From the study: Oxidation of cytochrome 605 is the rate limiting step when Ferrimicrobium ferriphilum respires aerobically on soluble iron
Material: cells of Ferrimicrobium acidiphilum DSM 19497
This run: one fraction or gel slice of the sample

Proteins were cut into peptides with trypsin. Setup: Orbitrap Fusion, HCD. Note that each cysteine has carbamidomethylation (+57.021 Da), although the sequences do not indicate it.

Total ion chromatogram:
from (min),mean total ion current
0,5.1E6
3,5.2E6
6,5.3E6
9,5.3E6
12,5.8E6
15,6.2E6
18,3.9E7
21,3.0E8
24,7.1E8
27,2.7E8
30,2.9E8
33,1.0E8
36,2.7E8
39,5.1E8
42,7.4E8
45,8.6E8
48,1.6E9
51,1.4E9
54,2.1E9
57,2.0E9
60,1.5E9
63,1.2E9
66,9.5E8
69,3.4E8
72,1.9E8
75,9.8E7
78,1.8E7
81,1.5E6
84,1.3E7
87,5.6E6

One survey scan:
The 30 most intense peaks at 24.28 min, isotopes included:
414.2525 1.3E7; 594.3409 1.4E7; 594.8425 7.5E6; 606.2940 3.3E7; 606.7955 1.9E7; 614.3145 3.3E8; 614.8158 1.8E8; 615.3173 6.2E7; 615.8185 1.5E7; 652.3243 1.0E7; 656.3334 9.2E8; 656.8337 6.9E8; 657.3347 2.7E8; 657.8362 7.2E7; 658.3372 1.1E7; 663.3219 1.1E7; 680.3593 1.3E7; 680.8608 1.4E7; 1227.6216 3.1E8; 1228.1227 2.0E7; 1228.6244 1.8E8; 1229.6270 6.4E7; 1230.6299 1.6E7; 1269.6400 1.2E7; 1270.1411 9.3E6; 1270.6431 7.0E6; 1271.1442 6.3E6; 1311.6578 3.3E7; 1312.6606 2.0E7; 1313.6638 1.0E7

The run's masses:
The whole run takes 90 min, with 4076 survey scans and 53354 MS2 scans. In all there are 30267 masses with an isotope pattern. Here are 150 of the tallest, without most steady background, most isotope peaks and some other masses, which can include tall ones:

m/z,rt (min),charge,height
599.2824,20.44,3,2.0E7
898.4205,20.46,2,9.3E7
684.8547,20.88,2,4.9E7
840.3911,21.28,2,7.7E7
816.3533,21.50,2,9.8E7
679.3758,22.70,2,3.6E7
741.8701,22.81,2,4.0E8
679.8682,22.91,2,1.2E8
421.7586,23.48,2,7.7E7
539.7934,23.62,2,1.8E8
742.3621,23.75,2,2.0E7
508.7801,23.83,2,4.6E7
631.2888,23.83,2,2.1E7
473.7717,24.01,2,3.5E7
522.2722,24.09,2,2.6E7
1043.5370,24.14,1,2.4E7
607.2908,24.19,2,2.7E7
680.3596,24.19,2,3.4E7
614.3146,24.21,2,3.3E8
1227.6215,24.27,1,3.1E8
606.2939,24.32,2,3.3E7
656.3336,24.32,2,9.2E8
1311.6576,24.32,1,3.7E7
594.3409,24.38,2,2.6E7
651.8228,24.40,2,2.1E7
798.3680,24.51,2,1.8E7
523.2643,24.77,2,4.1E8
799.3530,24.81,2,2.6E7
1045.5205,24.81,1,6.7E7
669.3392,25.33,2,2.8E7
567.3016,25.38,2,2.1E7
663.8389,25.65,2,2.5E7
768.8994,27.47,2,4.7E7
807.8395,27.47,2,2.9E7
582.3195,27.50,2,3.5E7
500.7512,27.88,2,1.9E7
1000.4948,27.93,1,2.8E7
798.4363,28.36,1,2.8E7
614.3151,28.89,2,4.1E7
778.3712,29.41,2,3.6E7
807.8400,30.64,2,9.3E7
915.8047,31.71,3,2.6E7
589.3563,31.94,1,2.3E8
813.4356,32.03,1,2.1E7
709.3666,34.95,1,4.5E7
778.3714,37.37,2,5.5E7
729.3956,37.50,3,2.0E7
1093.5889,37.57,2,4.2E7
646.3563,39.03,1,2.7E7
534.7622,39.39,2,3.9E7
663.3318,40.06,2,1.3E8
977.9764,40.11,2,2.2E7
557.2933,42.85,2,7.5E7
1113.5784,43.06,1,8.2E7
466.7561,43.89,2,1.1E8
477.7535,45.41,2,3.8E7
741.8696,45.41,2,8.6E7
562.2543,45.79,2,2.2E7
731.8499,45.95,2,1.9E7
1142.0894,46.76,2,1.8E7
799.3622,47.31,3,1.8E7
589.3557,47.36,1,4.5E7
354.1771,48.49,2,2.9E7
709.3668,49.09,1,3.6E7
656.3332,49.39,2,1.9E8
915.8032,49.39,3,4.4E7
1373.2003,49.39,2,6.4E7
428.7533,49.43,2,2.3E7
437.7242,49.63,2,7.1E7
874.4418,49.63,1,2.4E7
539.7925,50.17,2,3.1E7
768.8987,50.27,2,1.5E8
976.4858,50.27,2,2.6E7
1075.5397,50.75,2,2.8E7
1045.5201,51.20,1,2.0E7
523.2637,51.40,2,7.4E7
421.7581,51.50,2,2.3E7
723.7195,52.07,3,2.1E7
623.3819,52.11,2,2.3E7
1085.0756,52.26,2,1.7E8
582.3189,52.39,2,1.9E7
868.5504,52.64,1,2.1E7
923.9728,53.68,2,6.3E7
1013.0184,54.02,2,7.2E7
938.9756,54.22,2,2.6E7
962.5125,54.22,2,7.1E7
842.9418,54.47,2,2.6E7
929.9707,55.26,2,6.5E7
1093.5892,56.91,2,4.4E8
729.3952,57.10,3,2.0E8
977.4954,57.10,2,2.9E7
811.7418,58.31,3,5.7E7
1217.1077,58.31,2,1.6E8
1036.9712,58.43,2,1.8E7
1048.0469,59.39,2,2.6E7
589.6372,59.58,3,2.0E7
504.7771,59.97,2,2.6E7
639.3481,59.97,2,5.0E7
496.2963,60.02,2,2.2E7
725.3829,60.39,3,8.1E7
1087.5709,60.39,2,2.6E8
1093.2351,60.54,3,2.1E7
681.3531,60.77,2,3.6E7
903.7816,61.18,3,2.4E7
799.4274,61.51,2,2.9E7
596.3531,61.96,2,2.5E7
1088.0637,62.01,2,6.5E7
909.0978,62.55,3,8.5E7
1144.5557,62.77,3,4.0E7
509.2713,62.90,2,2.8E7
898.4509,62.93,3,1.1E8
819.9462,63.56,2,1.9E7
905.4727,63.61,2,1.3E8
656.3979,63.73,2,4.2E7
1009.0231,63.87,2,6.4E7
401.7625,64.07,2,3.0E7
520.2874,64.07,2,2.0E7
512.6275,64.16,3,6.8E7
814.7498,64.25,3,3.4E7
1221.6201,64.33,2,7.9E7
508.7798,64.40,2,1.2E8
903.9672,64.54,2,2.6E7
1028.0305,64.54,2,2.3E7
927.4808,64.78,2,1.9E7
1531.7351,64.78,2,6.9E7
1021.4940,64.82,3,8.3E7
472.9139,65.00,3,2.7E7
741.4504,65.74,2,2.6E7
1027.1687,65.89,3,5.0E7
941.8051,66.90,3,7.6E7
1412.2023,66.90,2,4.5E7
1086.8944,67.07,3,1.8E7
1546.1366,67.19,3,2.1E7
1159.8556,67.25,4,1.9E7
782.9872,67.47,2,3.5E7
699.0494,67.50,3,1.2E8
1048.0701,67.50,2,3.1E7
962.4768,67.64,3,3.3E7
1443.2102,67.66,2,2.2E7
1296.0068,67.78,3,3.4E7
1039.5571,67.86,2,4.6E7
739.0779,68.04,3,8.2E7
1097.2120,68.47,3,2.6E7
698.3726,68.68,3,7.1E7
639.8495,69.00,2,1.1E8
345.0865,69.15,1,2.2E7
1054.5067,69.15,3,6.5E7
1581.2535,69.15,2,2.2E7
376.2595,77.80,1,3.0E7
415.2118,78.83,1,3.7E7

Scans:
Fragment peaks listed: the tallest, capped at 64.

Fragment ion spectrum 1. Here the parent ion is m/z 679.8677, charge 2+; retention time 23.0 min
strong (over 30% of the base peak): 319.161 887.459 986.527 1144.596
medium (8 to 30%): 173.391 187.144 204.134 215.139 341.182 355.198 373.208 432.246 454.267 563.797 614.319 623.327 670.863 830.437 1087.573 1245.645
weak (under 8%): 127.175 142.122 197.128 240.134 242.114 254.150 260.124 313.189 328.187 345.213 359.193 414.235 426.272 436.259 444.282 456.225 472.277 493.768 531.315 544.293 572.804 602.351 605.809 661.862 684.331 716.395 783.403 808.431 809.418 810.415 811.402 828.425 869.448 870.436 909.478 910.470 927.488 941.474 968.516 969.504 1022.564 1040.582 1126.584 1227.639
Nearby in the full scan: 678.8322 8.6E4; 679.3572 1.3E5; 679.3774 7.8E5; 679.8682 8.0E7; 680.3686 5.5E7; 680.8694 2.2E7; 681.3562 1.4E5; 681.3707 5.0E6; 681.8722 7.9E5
Candidate: ITGTVGNNAVLN[+0.9840]GK
Match probability: 99%
Protein: Uncharacterized protein (FEAC_24950, A0A0D8FU75)
Identified fragments: a2 = 187.14; b2-H2O = 197.13; y2 = 204.13; b2 = 215.14; internal-TGT-H2O = 242.11; b3-H2O = 254.15; internal-TGT = 260.12; y3 = 319.16; internal-VLN[+0.9840] = 328.19; a4 = 345.21; b4-H2O = 355.20; internal-TGTV = 359.19; b4 = 373.21; y4-H2O = 414.24; y4 = 432.25; a5 = 444.28; b5-H2O = 454.27; b5 = 472.28; y10²⁺ = 493.77; y5 = 531.32; y11²⁺ = 544.29; y12-H2O²⁺ = 563.80; y12²⁺ = 572.80; y6 = 602.35; y13-H2O²⁺ = 614.32; y13²⁺ = 623.33; parent-H2O²⁺ = 670.86; y7 = 716.40; b9-H2O = 810.42; b9-NH3 = 811.40; b9 = 828.43; y8 = 830.44; y9-NH3 = 870.44; y9 = 887.46; b10-H2O = 909.48; b10-NH3 = 910.47; b10 = 927.49; y10-NH3 = 969.50; y10 = 986.53; b11-H2O = 1022.56; b11 = 1040.58; y11 = 1087.57; y12-H2O = 1126.58; y12 = 1144.60; y13-H2O = 1227.64; y13 = 1245.65

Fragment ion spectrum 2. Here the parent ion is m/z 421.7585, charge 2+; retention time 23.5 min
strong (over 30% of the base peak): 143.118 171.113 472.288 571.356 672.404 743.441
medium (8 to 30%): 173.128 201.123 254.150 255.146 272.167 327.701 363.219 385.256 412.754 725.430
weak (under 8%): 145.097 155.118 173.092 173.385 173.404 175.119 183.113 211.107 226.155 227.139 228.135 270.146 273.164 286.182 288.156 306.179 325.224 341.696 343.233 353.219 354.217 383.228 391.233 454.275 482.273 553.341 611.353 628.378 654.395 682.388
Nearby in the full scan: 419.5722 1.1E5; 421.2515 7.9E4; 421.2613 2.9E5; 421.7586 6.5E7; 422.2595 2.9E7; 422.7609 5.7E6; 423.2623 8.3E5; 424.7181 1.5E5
Candidate: VATVSLPR
Match probability: 99%
Protein: Trypsin (P00761, Sus scrofa), a common contaminant
Identified fragments: a2 = 143.12; internal-AT-CO = 145.10; b2 = 171.11; internal-AT = 173.09; internal-TV-CO = 173.13; y1 = 175.12; internal-TV-H2O = 183.11; internal-TV = 201.12; y4-NH3²⁺ = 228.14; b3-H2O = 254.15; y2-NH3 = 255.15; internal-TVS-H2O = 270.15; y5²⁺ = 286.18; internal-TVS = 288.16; y6-H2O²⁺ = 327.70; b4-H2O = 353.22; y7-H2O²⁺ = 363.22; y3 = 385.26; parent-H2O²⁺ = 412.75; y4-H2O = 454.28; y4 = 472.29; y6-H2O = 654.40; y6 = 672.40; y7-H2O = 725.43; y7 = 743.44

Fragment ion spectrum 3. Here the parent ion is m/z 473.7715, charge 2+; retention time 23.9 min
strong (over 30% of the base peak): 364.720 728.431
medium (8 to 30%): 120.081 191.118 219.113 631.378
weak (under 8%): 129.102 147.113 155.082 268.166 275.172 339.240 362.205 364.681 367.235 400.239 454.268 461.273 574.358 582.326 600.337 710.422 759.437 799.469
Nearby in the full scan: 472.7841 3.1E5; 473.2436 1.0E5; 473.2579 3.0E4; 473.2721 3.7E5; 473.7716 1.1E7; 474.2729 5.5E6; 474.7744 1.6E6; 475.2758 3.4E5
Candidate: FAPGLVSGAK
Match probability: 99%
Protein: Putative ABC transporter-binding protein (FEAC_27220, A0A0D8FQH5)
Identified fragments: F immonium = 120.08; y1-H2O = 129.10; y1 = 147.11; internal-PG = 155.08; a2 = 191.12; b2 = 219.11; internal-PGL = 268.17; y3 = 275.17; y4 = 362.21; y8²⁺ = 364.72; internal-PGLV = 367.24; y9²⁺ = 400.24; internal-PGLVS = 454.27; y5 = 461.27; y6 = 574.36; y7 = 631.38; y8-H2O = 710.42; y8 = 728.43; y9 = 799.47

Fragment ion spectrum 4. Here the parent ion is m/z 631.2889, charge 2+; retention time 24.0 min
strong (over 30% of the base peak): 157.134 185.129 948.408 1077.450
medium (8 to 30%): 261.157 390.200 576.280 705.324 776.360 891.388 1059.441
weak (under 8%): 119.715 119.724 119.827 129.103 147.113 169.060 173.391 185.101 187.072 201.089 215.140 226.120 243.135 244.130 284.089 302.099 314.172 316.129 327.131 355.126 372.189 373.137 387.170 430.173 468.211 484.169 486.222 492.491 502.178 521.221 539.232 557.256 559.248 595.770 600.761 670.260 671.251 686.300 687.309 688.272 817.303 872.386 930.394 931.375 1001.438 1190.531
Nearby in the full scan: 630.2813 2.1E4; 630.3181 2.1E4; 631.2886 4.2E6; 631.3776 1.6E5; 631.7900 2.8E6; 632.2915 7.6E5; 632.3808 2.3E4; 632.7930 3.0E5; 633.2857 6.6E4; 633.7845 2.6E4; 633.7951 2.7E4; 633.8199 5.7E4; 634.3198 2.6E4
Candidate: ALEGDAEWENK
Match probability: 99%
Protein: Elongation factor Tu (tuf, A0A0D8FWX0)
Identified fragments: y1-H2O = 129.10; y1 = 147.11; a2 = 157.13; internal-EG-H2O = 169.06; b2 = 185.13; internal-EG = 187.07; internal-AE = 201.09; internal-LE-CO = 215.14; internal-LE = 243.14; y2-NH3 = 244.13; y2 = 261.16; internal-EGD-H2O = 284.09; internal-EGD = 302.10; b3 = 314.17; internal-EW = 316.13; y3-H2O = 372.19; internal-EGDA = 373.14; internal-AEW = 387.17; y3 = 390.20; internal-WEN = 430.17; b5-H2O = 468.21; b5 = 486.22; y9²⁺ = 539.23; b6 = 557.26; y4-NH3 = 559.25; y4 = 576.28; y10²⁺ = 595.77; b7 = 686.30; y5-H2O = 687.31; y5 = 705.32; y6 = 776.36; b8 = 872.39; y7 = 891.39; y8-H2O = 930.39; y8-NH3 = 931.38; y8 = 948.41; y9-H2O = 1059.44; y9 = 1077.45; y10 = 1190.53

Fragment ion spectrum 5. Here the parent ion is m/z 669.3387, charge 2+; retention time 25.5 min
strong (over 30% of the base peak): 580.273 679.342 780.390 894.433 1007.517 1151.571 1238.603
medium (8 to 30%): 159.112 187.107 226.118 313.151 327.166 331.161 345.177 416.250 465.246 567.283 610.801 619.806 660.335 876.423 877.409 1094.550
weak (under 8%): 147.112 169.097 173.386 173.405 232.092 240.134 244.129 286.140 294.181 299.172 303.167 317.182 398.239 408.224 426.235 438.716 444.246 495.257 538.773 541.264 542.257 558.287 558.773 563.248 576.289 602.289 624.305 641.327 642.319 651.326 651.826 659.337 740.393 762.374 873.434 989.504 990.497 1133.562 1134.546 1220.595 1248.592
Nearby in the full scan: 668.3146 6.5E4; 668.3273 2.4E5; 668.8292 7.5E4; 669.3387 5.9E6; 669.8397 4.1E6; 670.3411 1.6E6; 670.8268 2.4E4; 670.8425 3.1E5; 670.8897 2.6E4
Candidate: VSGSLNTVDGNFK
Match probability: 99%
Protein: Leucine-specific-binding protein (livK, A0A0D8FQH3)
Identified fragments: y1 = 147.11; a2 = 159.11; b2-H2O = 169.10; b2 = 187.11; b3-H2O = 226.12; internal-SGS = 232.09; b3 = 244.13; y2 = 294.18; a4 = 303.17; b4-H2O = 313.15; b4 = 331.16; internal-SGSL = 345.18; y3 = 408.22; a5 = 416.25; b5-H2O = 426.24; y8-H2O²⁺ = 438.72; b5 = 444.25; y4 = 465.25; y9-H2O²⁺ = 495.26; y10-H2O²⁺ = 538.77; b6-NH3 = 541.26; b6 = 558.29; y5-NH3 = 563.25; y11-H2O²⁺ = 567.28; y11²⁺ = 576.29; y5 = 580.27; y12-H2O²⁺ = 610.80; y12²⁺ = 619.81; b7-H2O = 641.33; b7 = 659.34; parent-H2O²⁺ = 660.34; y6 = 679.34; b8-H2O = 740.39; y7-H2O = 762.37; y7 = 780.39; b9 = 873.43; y8-H2O = 876.42; y8-NH3 = 877.41; y8 = 894.43; y9-H2O = 989.50; y9-NH3 = 990.50; y9 = 1007.52; y10 = 1094.55; y11-H2O = 1133.56; y11-NH3 = 1134.55; y11 = 1151.57; y12-H2O = 1220.60; y12 = 1238.60

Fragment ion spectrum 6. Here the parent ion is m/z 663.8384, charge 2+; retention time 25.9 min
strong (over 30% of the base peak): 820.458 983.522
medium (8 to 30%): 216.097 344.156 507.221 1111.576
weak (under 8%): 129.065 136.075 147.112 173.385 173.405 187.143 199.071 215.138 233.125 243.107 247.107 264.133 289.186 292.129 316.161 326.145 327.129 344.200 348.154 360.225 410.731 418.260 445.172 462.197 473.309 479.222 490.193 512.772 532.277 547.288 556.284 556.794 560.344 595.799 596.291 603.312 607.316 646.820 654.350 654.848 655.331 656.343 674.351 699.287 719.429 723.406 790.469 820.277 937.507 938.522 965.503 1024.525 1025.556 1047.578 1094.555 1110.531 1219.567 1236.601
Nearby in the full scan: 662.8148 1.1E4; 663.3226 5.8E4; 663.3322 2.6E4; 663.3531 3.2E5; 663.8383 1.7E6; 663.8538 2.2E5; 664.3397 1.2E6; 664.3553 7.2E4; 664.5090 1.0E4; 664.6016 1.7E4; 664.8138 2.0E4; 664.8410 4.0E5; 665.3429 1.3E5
Candidate: TNQYPYSIAAAK
Match probability: 99%
Protein: Bacterial extracellular solute-binding protein (FEAC_09250, A0A0D8FVB3)
Identified fragments: Y immonium = 136.08; y1 = 147.11; b2-NH3 = 199.07; b2 = 216.10; internal-NQ = 243.11; internal-QY-CO = 264.13; y3 = 289.19; internal-QY = 292.13; a3 = 316.16; b3-H2O = 326.15; b3-NH3 = 327.13; b3 = 344.16; internal-PYS = 348.15; y4 = 360.23; y8²⁺ = 410.73; y5 = 473.31; a4 = 479.22; b4-NH3 = 490.19; b4 = 507.22; internal-PYSIA = 532.28; y10-H2O²⁺ = 547.29; y6 = 560.34; internal-PYSIAA = 603.31; parent-NH3²⁺ = 655.33; y7 = 723.41; y8 = 820.46; y9-H2O = 965.50; y9 = 983.52; y10-NH3 = 1094.56; y10 = 1111.58

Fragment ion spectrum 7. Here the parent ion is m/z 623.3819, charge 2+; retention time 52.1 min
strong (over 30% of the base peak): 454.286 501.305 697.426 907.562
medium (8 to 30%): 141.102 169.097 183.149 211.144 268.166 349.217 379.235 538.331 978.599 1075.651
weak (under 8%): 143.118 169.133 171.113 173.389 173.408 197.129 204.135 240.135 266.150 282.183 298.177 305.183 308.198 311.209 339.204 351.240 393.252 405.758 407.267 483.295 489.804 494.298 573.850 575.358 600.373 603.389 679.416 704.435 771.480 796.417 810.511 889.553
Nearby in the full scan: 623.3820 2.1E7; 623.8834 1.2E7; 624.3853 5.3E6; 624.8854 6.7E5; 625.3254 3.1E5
Candidate: VAPAPLPVPVTGK
Match probability: 99%
Protein: Phage tail sheath protein (FEAC_28460, A0A0D8FR14)
Identified fragments: internal-AP-CO = 141.10; a2 = 143.12; internal-AP = 169.10; internal-PV-CO = 169.13; b2 = 171.11; internal-PL-CO = 183.15; internal-PV = 197.13; y2 = 204.14; internal-PL = 211.14; internal-APA = 240.14; internal-PAP = 266.15; b3 = 268.17; internal-APL = 282.18; internal-PVT = 298.18; y3 = 305.18; internal-PLP = 308.20; a4 = 311.21; b4 = 339.20; y7²⁺ = 349.22; internal-PAPL = 379.24; internal-PVPV = 393.25; y8²⁺ = 405.76; internal-PLPV = 407.27; y9²⁺ = 454.29; y5-H2O = 483.30; y10²⁺ = 489.80; internal-PVPVT = 494.30; y5 = 501.31; y11²⁺ = 538.33; y12²⁺ = 573.85; internal-PAPLPV = 575.36; y6 = 600.37; internal-PLPVPV = 603.39; y7-H2O = 679.42; y7 = 697.43; y8 = 810.51; y9-H2O = 889.55; y9 = 907.56; y10 = 978.60; y11 = 1075.65

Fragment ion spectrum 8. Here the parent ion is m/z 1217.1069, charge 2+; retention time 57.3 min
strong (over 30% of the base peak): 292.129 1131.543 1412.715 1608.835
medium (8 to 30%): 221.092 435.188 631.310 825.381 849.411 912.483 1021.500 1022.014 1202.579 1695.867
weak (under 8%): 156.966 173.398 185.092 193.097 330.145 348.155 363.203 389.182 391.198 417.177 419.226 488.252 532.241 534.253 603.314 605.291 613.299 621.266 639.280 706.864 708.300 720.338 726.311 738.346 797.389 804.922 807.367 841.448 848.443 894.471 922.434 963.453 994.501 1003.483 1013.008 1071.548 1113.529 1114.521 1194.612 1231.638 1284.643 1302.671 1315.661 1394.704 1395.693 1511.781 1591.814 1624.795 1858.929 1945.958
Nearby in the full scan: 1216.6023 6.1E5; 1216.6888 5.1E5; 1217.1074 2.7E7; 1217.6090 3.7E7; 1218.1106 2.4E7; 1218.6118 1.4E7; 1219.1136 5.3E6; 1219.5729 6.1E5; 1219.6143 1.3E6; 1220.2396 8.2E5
Candidate: GYAVPSYSPVPLAPANPFADANSK
Match probability: 99%
Protein: Periplasmic oligopeptide-binding protein (oppA, A0A0D8FXN5)
Identified fragments: internal-PS = 185.09; a2 = 193.10; b2 = 221.09; b3 = 292.13; internal-PSY-H2O = 330.15; internal-PSY = 348.16; a4 = 363.20; b4 = 391.20; y4 = 419.23; internal-PSYS = 435.19; b5 = 488.25; internal-PSYSP = 532.24; y5 = 534.25; y6 = 605.29; internal-PSYSPV = 631.31; y14²⁺ = 706.86; b7-H2O = 720.34; b7 = 738.35; a8 = 797.39; y16²⁺ = 804.92; b8-H2O = 807.37; b8 = 825.38; y17²⁺ = 848.44; y8 = 849.41; b9 = 922.43; y9 = 963.45; b10-H2O = 1003.48; y20-H2O²⁺ = 1013.01; b10 = 1021.50; y20²⁺ = 1022.01; y21²⁺ = 1071.55; y11-H2O = 1113.53; y11-NH3 = 1114.52; y11 = 1131.54; y12 = 1202.58; b12 = 1231.64; b13 = 1302.67; y13 = 1315.66; y14-H2O = 1394.70; y14-NH3 = 1395.69; y14 = 1412.72; y15 = 1511.78; y16-NH3 = 1591.81; y16 = 1608.84; y17 = 1695.87; y18 = 1858.93; y19 = 1945.96

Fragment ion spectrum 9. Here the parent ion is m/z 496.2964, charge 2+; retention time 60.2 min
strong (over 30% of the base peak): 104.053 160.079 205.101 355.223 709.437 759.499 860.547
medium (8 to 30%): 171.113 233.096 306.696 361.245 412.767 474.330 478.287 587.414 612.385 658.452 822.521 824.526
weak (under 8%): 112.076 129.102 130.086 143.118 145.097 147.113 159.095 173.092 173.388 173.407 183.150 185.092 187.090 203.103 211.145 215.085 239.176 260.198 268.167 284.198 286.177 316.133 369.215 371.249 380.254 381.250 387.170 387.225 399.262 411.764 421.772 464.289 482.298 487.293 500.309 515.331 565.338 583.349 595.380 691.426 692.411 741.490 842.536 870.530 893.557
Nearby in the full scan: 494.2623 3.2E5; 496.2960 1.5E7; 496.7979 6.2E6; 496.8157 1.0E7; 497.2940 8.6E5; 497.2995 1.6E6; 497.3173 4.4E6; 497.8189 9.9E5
Candidate: MTTALLTLK
Match probability: 99%
Protein: D-alanyl-D-alanine carboxypeptidase (FEAC_08450, A0A0D8FWD0)
Identified fragments: M immonium = 104.05; y1-H2O = 129.10; y1-NH3 = 130.09; internal-TA-CO = 145.10; y1 = 147.11; internal-TA = 173.09; internal-TT-H2O = 185.09; internal-TT = 203.10; a2 = 205.10; b2-H2O = 215.09; b2 = 233.10; y2 = 260.20; internal-TAL-H2O = 268.17; internal-TAL = 286.18; b3-H2O = 316.13; y3 = 361.25; y7-H2O²⁺ = 371.25; y7²⁺ = 380.25; b4-H2O = 387.17; internal-TTAL = 387.23; internal-TALL = 399.26; y8-H2O²⁺ = 421.77; y4 = 474.33; parent-H2O²⁺ = 487.29; y5 = 587.41; y6 = 658.45; y7-H2O = 741.49; y7 = 759.50; y8-H2O = 842.54; y8 = 860.55
Likely also present: VALPPGLGLR (2+, m/z 496.82): b2 = 171.11; b3 = 284.20; b4 = 381.25; y5 = 515.33; y6 = 612.39; y7 = 709.44; y8 = 822.52; y9 = 893.56

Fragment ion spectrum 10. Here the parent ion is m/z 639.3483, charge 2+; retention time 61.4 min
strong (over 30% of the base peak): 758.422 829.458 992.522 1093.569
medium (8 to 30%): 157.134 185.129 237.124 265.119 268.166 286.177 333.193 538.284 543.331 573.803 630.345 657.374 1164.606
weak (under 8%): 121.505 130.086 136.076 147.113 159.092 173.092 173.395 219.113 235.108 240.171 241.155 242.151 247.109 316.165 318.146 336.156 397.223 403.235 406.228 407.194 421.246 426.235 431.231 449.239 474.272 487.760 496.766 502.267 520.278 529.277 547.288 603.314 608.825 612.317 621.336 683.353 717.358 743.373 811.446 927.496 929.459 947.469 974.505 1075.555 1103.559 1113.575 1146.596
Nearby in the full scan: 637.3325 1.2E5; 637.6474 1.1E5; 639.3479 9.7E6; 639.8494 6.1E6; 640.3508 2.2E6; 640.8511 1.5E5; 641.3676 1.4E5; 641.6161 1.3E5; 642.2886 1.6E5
Candidate: LATYATNPLWK
Match probability: 99%
Protein: Bacterial extracellular solute-binding protein (FEAC_02050, A0A0D8FX36)
Identified fragments: y1-NH3 = 130.09; Y immonium = 136.08; y1 = 147.11; a2 = 157.13; W immonium = 159.09; internal-AT = 173.09; b2 = 185.13; internal-YA = 235.11; internal-TY-CO = 237.12; internal-TY-H2O = 247.11; internal-TY = 265.12; b3-H2O = 268.17; b3 = 286.18; y2-NH3 = 316.17; internal-ATY-H2O = 318.15; y2 = 333.19; internal-ATY = 336.16; internal-PLW = 397.22; y7-H2O²⁺ = 406.23; internal-ATYA = 407.19; a4 = 421.25; internal-TNPL = 426.24; b4-H2O = 431.23; b4 = 449.24; y8-H2O²⁺ = 487.76; y8²⁺ = 496.77; b5-H2O = 502.27; b5 = 520.28; y9-H2O²⁺ = 538.28; y4 = 543.33; y9²⁺ = 547.29; y10-H2O²⁺ = 573.80; b6-H2O = 603.31; parent-H2O²⁺ = 630.35; y5 = 657.37; b7-H2O = 717.36; y6 = 758.42; y7-H2O = 811.45; y7 = 829.46; b9-H2O = 927.50; y8-H2O = 974.51; y8 = 992.52; y9-H2O = 1075.56; y9 = 1093.57; b10-H2O = 1113.58; y10-H2O = 1146.60; y10 = 1164.61

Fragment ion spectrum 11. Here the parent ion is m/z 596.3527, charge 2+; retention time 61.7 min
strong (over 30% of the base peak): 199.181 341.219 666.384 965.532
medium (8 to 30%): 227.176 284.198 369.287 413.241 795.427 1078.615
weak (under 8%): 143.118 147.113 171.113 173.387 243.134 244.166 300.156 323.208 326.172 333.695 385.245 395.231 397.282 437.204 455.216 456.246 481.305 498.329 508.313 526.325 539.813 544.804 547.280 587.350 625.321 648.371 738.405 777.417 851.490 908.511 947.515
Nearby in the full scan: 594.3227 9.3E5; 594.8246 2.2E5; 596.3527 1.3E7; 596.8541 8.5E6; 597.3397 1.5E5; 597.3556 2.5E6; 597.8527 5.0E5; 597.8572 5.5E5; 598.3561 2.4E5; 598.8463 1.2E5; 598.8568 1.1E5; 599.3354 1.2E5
Candidate: LLGLEPIDPPK
Match probability: 99%
Protein: Cytochrome c oxidase subunit 1 (ctaD2, A0A0D8FS82)
Identified fragments: internal-LG-CO = 143.12; y1 = 147.11; internal-LG = 171.11; a2 = 199.18; b2 = 227.18; internal-LE = 243.13; y2 = 244.17; b3 = 284.20; internal-GLE = 300.16; y3-H2O = 323.21; internal-PID = 326.17; y6²⁺ = 333.70; y3 = 341.22; a4 = 369.29; b4 = 397.28; internal-LGLE = 413.24; internal-EPID = 455.22; y4 = 456.25; a5 = 498.33; b5-H2O = 508.31; b5 = 526.33; y10²⁺ = 539.81; parent-H2O²⁺ = 587.35; y6-H2O = 648.37; y6 = 666.38; y7-H2O = 777.42; y7 = 795.43; b8 = 851.49; y8 = 908.51; y9-H2O = 947.52; y9 = 965.53; y10 = 1078.62

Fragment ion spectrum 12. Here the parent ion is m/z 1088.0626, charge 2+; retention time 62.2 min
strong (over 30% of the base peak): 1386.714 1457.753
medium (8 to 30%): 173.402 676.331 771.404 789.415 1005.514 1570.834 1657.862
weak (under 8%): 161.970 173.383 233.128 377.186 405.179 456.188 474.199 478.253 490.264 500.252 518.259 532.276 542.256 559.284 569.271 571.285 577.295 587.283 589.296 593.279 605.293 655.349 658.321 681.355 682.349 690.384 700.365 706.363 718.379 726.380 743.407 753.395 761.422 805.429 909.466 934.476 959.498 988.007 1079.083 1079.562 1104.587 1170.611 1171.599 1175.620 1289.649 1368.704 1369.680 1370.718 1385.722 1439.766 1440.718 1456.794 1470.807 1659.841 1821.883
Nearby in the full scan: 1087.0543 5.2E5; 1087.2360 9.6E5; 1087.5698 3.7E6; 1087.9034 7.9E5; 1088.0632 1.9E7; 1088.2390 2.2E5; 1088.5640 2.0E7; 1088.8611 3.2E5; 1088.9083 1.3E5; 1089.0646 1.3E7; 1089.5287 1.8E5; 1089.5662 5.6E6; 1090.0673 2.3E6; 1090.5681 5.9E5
Candidate: LSGPYSLAPNAVAEVIDTQ[+0.9840]TK
Match probability: 95%
Protein: Uncharacterized protein (FEAC_09450, A0A0D8FVC6)
Identified fragments: internal-SGPY = 405.18; y4 = 478.25; a5 = 490.26; b5-H2O = 500.25; b5 = 518.26; internal-PYSLA = 532.28; a6 = 577.30; b6-H2O = 587.28; y5 = 593.28; b6 = 605.29; a7 = 690.38; b7-H2O = 700.37; y6 = 706.36; b7 = 718.38; a8 = 761.42; b8-H2O = 771.40; b8 = 789.42; y7 = 805.43; y8 = 934.48; y18²⁺ = 959.50; y19²⁺ = 988.01; y9 = 1005.51; parent-NH3²⁺ = 1079.56; y10 = 1104.59; b12 = 1170.61; y11 = 1175.62; y13-H2O = 1368.70; y13-NH3 = 1369.68; y13 = 1386.71; y14-NH3 = 1440.72; y14 = 1457.75; y15 = 1570.83; y16 = 1657.86

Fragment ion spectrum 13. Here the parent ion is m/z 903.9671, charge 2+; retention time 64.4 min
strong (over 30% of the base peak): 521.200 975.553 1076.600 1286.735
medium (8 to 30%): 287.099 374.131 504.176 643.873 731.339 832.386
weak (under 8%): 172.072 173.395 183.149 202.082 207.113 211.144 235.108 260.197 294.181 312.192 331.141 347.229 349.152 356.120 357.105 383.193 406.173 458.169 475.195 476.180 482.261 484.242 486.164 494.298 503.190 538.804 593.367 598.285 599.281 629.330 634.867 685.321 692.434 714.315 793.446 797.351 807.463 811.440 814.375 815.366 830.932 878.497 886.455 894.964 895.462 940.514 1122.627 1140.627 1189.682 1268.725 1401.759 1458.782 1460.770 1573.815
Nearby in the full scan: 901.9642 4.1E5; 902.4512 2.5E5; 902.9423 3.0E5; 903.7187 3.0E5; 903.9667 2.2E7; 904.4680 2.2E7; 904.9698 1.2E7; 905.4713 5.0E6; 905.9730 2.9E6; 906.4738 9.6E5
Candidate: FSNGDPLTPADVVFSLK
Match probability: 99%
Protein: Heme-binding protein A (hbpA, A0A0D8FTQ9)
Identified fragments: internal-NG = 172.07; internal-PL-CO = 183.15; internal-SN = 202.08; a2 = 207.11; internal-PL = 211.14; b2 = 235.11; y2 = 260.20; internal-NGD = 287.10; internal-PLT-H2O = 294.18; internal-PLT = 312.19; b3-H2O = 331.14; y3 = 347.23; b3 = 349.15; internal-SNGD = 374.13; internal-GDPL = 383.19; b4 = 406.17; internal-PADVV = 482.26; y4 = 494.30; b5-H2O = 503.19; b5-NH3 = 504.18; b5 = 521.20; y10²⁺ = 538.80; y5 = 593.37; internal-PADVVF = 629.33; y12-H2O²⁺ = 634.87; y12²⁺ = 643.87; y6 = 692.43; b7-NH3 = 714.32; b7 = 731.34; y7 = 807.46; b8-H2O = 814.38; b8-NH3 = 815.37; b8 = 832.39; y8 = 878.50; parent-H2O²⁺ = 894.96; parent-NH3²⁺ = 895.46; y9 = 975.55; y10 = 1076.60; y11 = 1189.68; y12-H2O = 1268.73; y12 = 1286.74; y13 = 1401.76; y14 = 1458.78

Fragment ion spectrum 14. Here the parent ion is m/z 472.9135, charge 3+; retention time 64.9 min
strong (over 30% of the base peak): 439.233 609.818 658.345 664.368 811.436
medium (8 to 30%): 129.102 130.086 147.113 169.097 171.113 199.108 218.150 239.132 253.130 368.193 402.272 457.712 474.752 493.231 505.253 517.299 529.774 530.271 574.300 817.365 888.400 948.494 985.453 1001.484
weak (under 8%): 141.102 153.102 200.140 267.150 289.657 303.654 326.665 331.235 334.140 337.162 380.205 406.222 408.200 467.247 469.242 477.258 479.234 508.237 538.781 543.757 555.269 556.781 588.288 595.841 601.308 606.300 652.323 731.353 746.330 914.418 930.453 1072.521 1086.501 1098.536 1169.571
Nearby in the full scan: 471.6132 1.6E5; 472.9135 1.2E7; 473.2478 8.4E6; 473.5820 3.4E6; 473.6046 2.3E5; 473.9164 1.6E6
Candidate: TPAAQHFFDALAK
Match probability: 99%
Protein: NMT1/THI5 like protein (FEAC_16880, A0A0D8FTJ8)
Identified fragments: y1-H2O = 129.10; y1-NH3 = 130.09; internal-PA-CO = 141.10; y1 = 147.11; internal-PA = 169.10; a2 = 171.11; b2 = 199.11; y2-H2O = 200.14; y2 = 218.15; b6²⁺ = 303.65; y3 = 331.24; internal-FDA = 334.14; internal-AQH = 337.16; internal-PAAQ = 368.19; y4 = 402.27; y7²⁺ = 406.22; internal-AAQH = 408.20; y12³⁺ = 439.23; b5 = 469.24; y8²⁺ = 474.75; internal-PAAQH = 505.25; b9²⁺ = 508.24; y5 = 517.30; y9-H2O²⁺ = 529.77; y9-NH3²⁺ = 530.27; y9²⁺ = 538.78; b10²⁺ = 543.76; y10²⁺ = 574.30; b6-H2O = 588.29; y11-NH3²⁺ = 601.31; b6 = 606.30; y11²⁺ = 609.82; internal-PAAQHF = 652.32; y12²⁺ = 658.35; y6 = 664.37; y7 = 811.44; y8 = 948.49; b10 = 1086.50

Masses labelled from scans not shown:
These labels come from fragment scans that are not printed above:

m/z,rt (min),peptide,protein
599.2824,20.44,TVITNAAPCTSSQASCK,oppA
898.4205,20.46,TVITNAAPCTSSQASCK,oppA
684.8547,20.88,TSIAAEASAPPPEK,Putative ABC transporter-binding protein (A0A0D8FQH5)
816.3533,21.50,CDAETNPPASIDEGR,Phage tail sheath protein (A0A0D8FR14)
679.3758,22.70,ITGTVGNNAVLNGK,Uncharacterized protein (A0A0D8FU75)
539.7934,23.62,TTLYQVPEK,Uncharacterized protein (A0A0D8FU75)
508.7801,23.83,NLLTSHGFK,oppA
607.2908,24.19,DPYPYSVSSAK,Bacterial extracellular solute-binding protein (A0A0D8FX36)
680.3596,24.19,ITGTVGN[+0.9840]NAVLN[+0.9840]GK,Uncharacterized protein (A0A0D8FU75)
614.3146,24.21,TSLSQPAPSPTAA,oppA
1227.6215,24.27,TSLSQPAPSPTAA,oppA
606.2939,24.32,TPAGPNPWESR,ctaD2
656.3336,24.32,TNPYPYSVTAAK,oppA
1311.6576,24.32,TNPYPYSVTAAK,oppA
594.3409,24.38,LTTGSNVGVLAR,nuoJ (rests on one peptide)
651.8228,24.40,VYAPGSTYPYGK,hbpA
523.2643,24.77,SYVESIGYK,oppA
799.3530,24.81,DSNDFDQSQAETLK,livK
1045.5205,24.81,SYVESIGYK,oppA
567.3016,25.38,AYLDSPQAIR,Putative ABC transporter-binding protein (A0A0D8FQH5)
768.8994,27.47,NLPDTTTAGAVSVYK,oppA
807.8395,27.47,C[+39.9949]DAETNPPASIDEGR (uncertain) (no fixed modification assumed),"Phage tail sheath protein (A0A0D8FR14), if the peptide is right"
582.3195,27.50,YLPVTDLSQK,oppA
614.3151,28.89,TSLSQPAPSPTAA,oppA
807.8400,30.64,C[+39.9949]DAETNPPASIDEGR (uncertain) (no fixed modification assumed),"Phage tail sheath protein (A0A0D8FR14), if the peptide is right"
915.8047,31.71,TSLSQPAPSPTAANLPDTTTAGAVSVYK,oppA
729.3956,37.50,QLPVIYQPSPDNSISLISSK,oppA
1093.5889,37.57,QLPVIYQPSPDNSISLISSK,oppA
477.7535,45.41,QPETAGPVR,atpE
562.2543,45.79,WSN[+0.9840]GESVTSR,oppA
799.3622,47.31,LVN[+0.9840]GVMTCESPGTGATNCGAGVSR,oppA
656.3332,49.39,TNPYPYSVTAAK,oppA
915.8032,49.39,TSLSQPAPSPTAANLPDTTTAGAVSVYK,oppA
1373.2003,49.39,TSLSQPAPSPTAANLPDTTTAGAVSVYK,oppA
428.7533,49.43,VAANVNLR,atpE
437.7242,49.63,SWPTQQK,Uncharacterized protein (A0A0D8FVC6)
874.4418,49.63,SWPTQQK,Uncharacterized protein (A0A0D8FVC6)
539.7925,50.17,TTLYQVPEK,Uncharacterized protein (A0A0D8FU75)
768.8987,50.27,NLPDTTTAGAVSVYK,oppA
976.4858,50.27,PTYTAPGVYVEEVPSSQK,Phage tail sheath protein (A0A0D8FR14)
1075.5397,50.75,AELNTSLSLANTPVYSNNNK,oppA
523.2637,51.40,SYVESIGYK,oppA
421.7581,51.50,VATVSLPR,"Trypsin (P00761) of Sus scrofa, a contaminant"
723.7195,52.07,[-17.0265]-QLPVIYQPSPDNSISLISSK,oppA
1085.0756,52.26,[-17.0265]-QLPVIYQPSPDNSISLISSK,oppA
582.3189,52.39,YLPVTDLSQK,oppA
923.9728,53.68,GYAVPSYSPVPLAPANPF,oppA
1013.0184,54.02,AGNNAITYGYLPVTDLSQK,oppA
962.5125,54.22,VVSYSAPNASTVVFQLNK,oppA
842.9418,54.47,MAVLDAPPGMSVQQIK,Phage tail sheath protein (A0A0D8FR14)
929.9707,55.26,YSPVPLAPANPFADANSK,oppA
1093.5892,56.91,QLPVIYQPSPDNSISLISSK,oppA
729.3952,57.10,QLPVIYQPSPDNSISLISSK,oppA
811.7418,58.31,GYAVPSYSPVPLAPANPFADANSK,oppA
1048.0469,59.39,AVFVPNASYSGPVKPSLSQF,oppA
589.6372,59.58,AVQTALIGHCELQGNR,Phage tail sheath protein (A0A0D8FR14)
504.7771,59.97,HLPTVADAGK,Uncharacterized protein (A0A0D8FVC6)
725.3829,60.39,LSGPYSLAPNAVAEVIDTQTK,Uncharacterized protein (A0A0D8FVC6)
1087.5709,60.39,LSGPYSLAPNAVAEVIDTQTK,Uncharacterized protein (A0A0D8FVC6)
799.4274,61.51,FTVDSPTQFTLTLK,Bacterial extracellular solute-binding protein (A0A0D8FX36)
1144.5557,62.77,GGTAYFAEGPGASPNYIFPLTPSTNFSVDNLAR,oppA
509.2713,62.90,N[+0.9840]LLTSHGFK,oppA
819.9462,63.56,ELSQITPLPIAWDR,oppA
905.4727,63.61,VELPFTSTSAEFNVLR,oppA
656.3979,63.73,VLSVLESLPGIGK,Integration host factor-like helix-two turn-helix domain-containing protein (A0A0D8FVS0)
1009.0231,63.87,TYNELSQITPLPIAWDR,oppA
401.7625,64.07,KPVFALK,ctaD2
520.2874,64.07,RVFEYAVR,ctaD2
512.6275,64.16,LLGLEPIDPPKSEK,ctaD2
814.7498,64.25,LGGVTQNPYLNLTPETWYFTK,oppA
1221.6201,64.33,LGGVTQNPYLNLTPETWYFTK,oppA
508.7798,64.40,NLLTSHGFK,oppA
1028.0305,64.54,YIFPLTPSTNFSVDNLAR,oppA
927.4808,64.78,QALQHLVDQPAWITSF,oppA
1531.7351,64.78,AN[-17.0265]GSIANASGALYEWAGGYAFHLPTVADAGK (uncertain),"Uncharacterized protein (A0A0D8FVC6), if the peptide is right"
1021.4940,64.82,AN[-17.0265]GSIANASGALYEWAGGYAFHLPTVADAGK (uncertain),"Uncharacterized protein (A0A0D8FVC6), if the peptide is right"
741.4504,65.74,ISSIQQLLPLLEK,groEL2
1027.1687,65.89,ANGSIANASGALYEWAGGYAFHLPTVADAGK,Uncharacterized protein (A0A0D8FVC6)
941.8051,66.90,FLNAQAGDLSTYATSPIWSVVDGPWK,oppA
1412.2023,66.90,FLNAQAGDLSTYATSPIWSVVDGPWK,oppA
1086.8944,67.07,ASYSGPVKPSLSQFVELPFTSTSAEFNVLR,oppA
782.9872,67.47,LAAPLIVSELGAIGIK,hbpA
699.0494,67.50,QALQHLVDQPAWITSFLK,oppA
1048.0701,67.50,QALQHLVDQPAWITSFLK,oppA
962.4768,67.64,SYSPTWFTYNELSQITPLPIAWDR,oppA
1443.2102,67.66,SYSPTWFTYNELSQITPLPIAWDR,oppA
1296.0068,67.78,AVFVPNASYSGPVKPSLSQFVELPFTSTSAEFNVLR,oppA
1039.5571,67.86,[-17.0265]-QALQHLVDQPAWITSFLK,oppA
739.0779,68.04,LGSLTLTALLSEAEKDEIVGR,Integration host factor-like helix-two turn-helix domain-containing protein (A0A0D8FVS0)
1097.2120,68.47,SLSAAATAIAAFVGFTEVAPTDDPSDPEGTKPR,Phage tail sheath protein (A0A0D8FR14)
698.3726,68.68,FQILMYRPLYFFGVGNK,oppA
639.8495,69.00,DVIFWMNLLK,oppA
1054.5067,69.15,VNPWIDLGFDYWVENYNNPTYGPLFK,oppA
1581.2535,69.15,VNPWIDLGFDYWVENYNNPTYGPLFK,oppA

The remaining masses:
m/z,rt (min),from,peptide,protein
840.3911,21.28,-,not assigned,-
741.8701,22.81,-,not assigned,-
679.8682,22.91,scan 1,ITGTVGNNAVLN[+0.9840]GK,Uncharacterized protein (A0A0D8FU75)
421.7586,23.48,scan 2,VATVSLPR,"Trypsin (P00761) of Sus scrofa, a contaminant"
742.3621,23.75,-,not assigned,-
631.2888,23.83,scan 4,ALEGDAEWENK,tuf
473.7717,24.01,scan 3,FAPGLVSGAK,Putative ABC transporter-binding protein (A0A0D8FQH5)
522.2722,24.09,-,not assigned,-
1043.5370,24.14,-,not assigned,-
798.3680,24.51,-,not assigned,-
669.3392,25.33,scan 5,VSGSLNTVDGNFK,livK
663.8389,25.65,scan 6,TNQYPYSIAAAK,Bacterial extracellular solute-binding protein (A0A0D8FVB3)
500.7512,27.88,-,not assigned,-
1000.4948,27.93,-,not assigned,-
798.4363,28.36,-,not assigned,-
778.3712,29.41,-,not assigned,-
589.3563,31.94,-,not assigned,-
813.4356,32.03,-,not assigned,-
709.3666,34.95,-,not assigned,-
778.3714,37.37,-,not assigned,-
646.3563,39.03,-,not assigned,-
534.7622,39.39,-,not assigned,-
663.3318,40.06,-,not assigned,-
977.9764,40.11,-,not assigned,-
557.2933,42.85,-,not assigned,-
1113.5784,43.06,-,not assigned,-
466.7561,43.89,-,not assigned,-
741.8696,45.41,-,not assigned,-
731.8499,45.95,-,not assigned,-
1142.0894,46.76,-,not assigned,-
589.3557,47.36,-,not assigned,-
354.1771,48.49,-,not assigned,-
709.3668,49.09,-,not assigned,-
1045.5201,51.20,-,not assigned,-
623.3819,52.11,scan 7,VAPAPLPVPVTGK,Phage tail sheath protein (A0A0D8FR14)
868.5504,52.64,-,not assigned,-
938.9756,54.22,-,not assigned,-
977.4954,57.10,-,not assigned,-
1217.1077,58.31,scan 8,GYAVPSYSPVPLAPANPFADANSK,oppA
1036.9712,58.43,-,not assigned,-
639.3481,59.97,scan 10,LATYATNPLWK,Bacterial extracellular solute-binding protein (A0A0D8FX36)
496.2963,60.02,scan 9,MTTALLTLK,D-alanyl-D-alanine carboxypeptidase (A0A0D8FWD0)
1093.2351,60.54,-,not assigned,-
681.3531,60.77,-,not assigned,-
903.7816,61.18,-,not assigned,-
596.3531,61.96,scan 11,LLGLEPIDPPK,ctaD2
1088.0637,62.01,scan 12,LSGPYSLAPNAVAEVIDTQ[+0.9840]TK,Uncharacterized protein (A0A0D8FVC6)
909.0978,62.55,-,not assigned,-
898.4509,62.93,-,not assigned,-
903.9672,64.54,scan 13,FSNGDPLTPADVVFSLK,hbpA
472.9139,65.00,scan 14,TPAAQHFFDALAK,NMT1/THI5 like protein (A0A0D8FTJ8)
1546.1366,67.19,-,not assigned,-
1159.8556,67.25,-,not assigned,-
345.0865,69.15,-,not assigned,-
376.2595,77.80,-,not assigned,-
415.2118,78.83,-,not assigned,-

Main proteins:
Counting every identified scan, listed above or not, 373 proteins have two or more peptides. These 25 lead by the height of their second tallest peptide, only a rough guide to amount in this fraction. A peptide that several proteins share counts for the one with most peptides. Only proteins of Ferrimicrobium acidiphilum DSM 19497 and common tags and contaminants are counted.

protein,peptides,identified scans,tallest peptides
"Periplasmic oligopeptide-binding protein (oppA, A0A0D8FXN5)",153,4621,9.2E8 4.4E8 4.1E8
"Uncharacterized protein (FEAC_09450, A0A0D8FVC6)",26,548,2.6E8 1.8E8 7.1E7
"Uncharacterized protein (FEAC_24950, A0A0D8FU75)",13,229,1.8E8 1.2E8 1.2E7
"Integration host factor-like helix-two turn-helix domain-containing protein (FEAC_19520, A0A0D8FVS0)",9,46,8.2E7 4.2E7 2.3E6
"Putative ABC transporter-binding protein (FEAC_27220, A0A0D8FQH5)",40,655,4.9E7 3.5E7 2.1E7
"Cytochrome c oxidase subunit 1 (ctaD2, A0A0D8FS82)",15,295,6.8E7 3.3E7 3.0E7
"Bacterial extracellular solute-binding protein (FEAC_02050, A0A0D8FX36)",26,471,5.0E7 2.9E7 2.7E7
"Phage tail sheath protein (FEAC_28460, A0A0D8FR14)",42,1113,9.8E7 2.6E7 2.6E7
"Leucine-specific-binding protein (livK, A0A0D8FQH3)",37,574,2.8E7 2.6E7 1.7E7
"Heme-binding protein A (hbpA, A0A0D8FTQ9)",26,253,3.5E7 2.6E7 2.1E7
"ATP synthase subunit c (atpE, A0A0D8FYN3)",5,247,3.8E7 2.3E7 4.4E5
"D-alanyl-D-alanine carboxypeptidase (FEAC_08450, A0A0D8FWD0)",14,254,2.2E7 1.3E7 8.9E6
"Bacterial extracellular solute-binding protein (FEAC_09250, A0A0D8FVB3)",25,267,2.5E7 1.2E7 7.6E6
"Single-stranded DNA-binding protein (ssb, A0A0D8FW67)",11,191,1.4E7 1.2E7 7.0E6
"Lipoprotein (FEAC_17750, A0A0D8FT10)",18,148,1.3E7 1.1E7 7.0E6
"cytochrome-c oxidase (ctaC2, A0A0D8FR91)",14,333,1.2E7 9.8E6 9.2E6
"Ribonuclease G (rng, A0A0D8FY37)",8,41,8.2E6 7.9E6 3.2E6
"non-specific serine/threonine protein kinase (pknB1, A0A0D8FTE6)",16,124,1.5E7 7.7E6 3.1E6
"Cytochrome c oxidase subunit 2 (ctaC1, A0A0D8FYN9)",6,78,9.2E6 7.7E6 4.1E6
"Thioredoxin (trxA2, A0A0D8FT52)",11,93,9.5E6 7.3E6 4.6E6
"DUF929 domain-containing protein (FEAC_12650, A0A0D8FV04)",9,214,1.0E7 7.2E6 5.1E6
"Uncharacterized protein (FEAC_18960, A0A0D8FVY4)",11,85,7.0E6 6.9E6 2.5E6
"NMT1/THI5 like protein (FEAC_16880, A0A0D8FTJ8)",7,149,2.7E7 6.5E6 4.2E6
"Chaperonin GroEL (groEL2, A0A0D8FX83)",25,126,2.6E7 6.0E6 3.1E6
"Peptidyl-prolyl cis-trans isomerase (cypB, A0A0D8FTG1)",11,196,6.5E6 5.8E6 4.7E6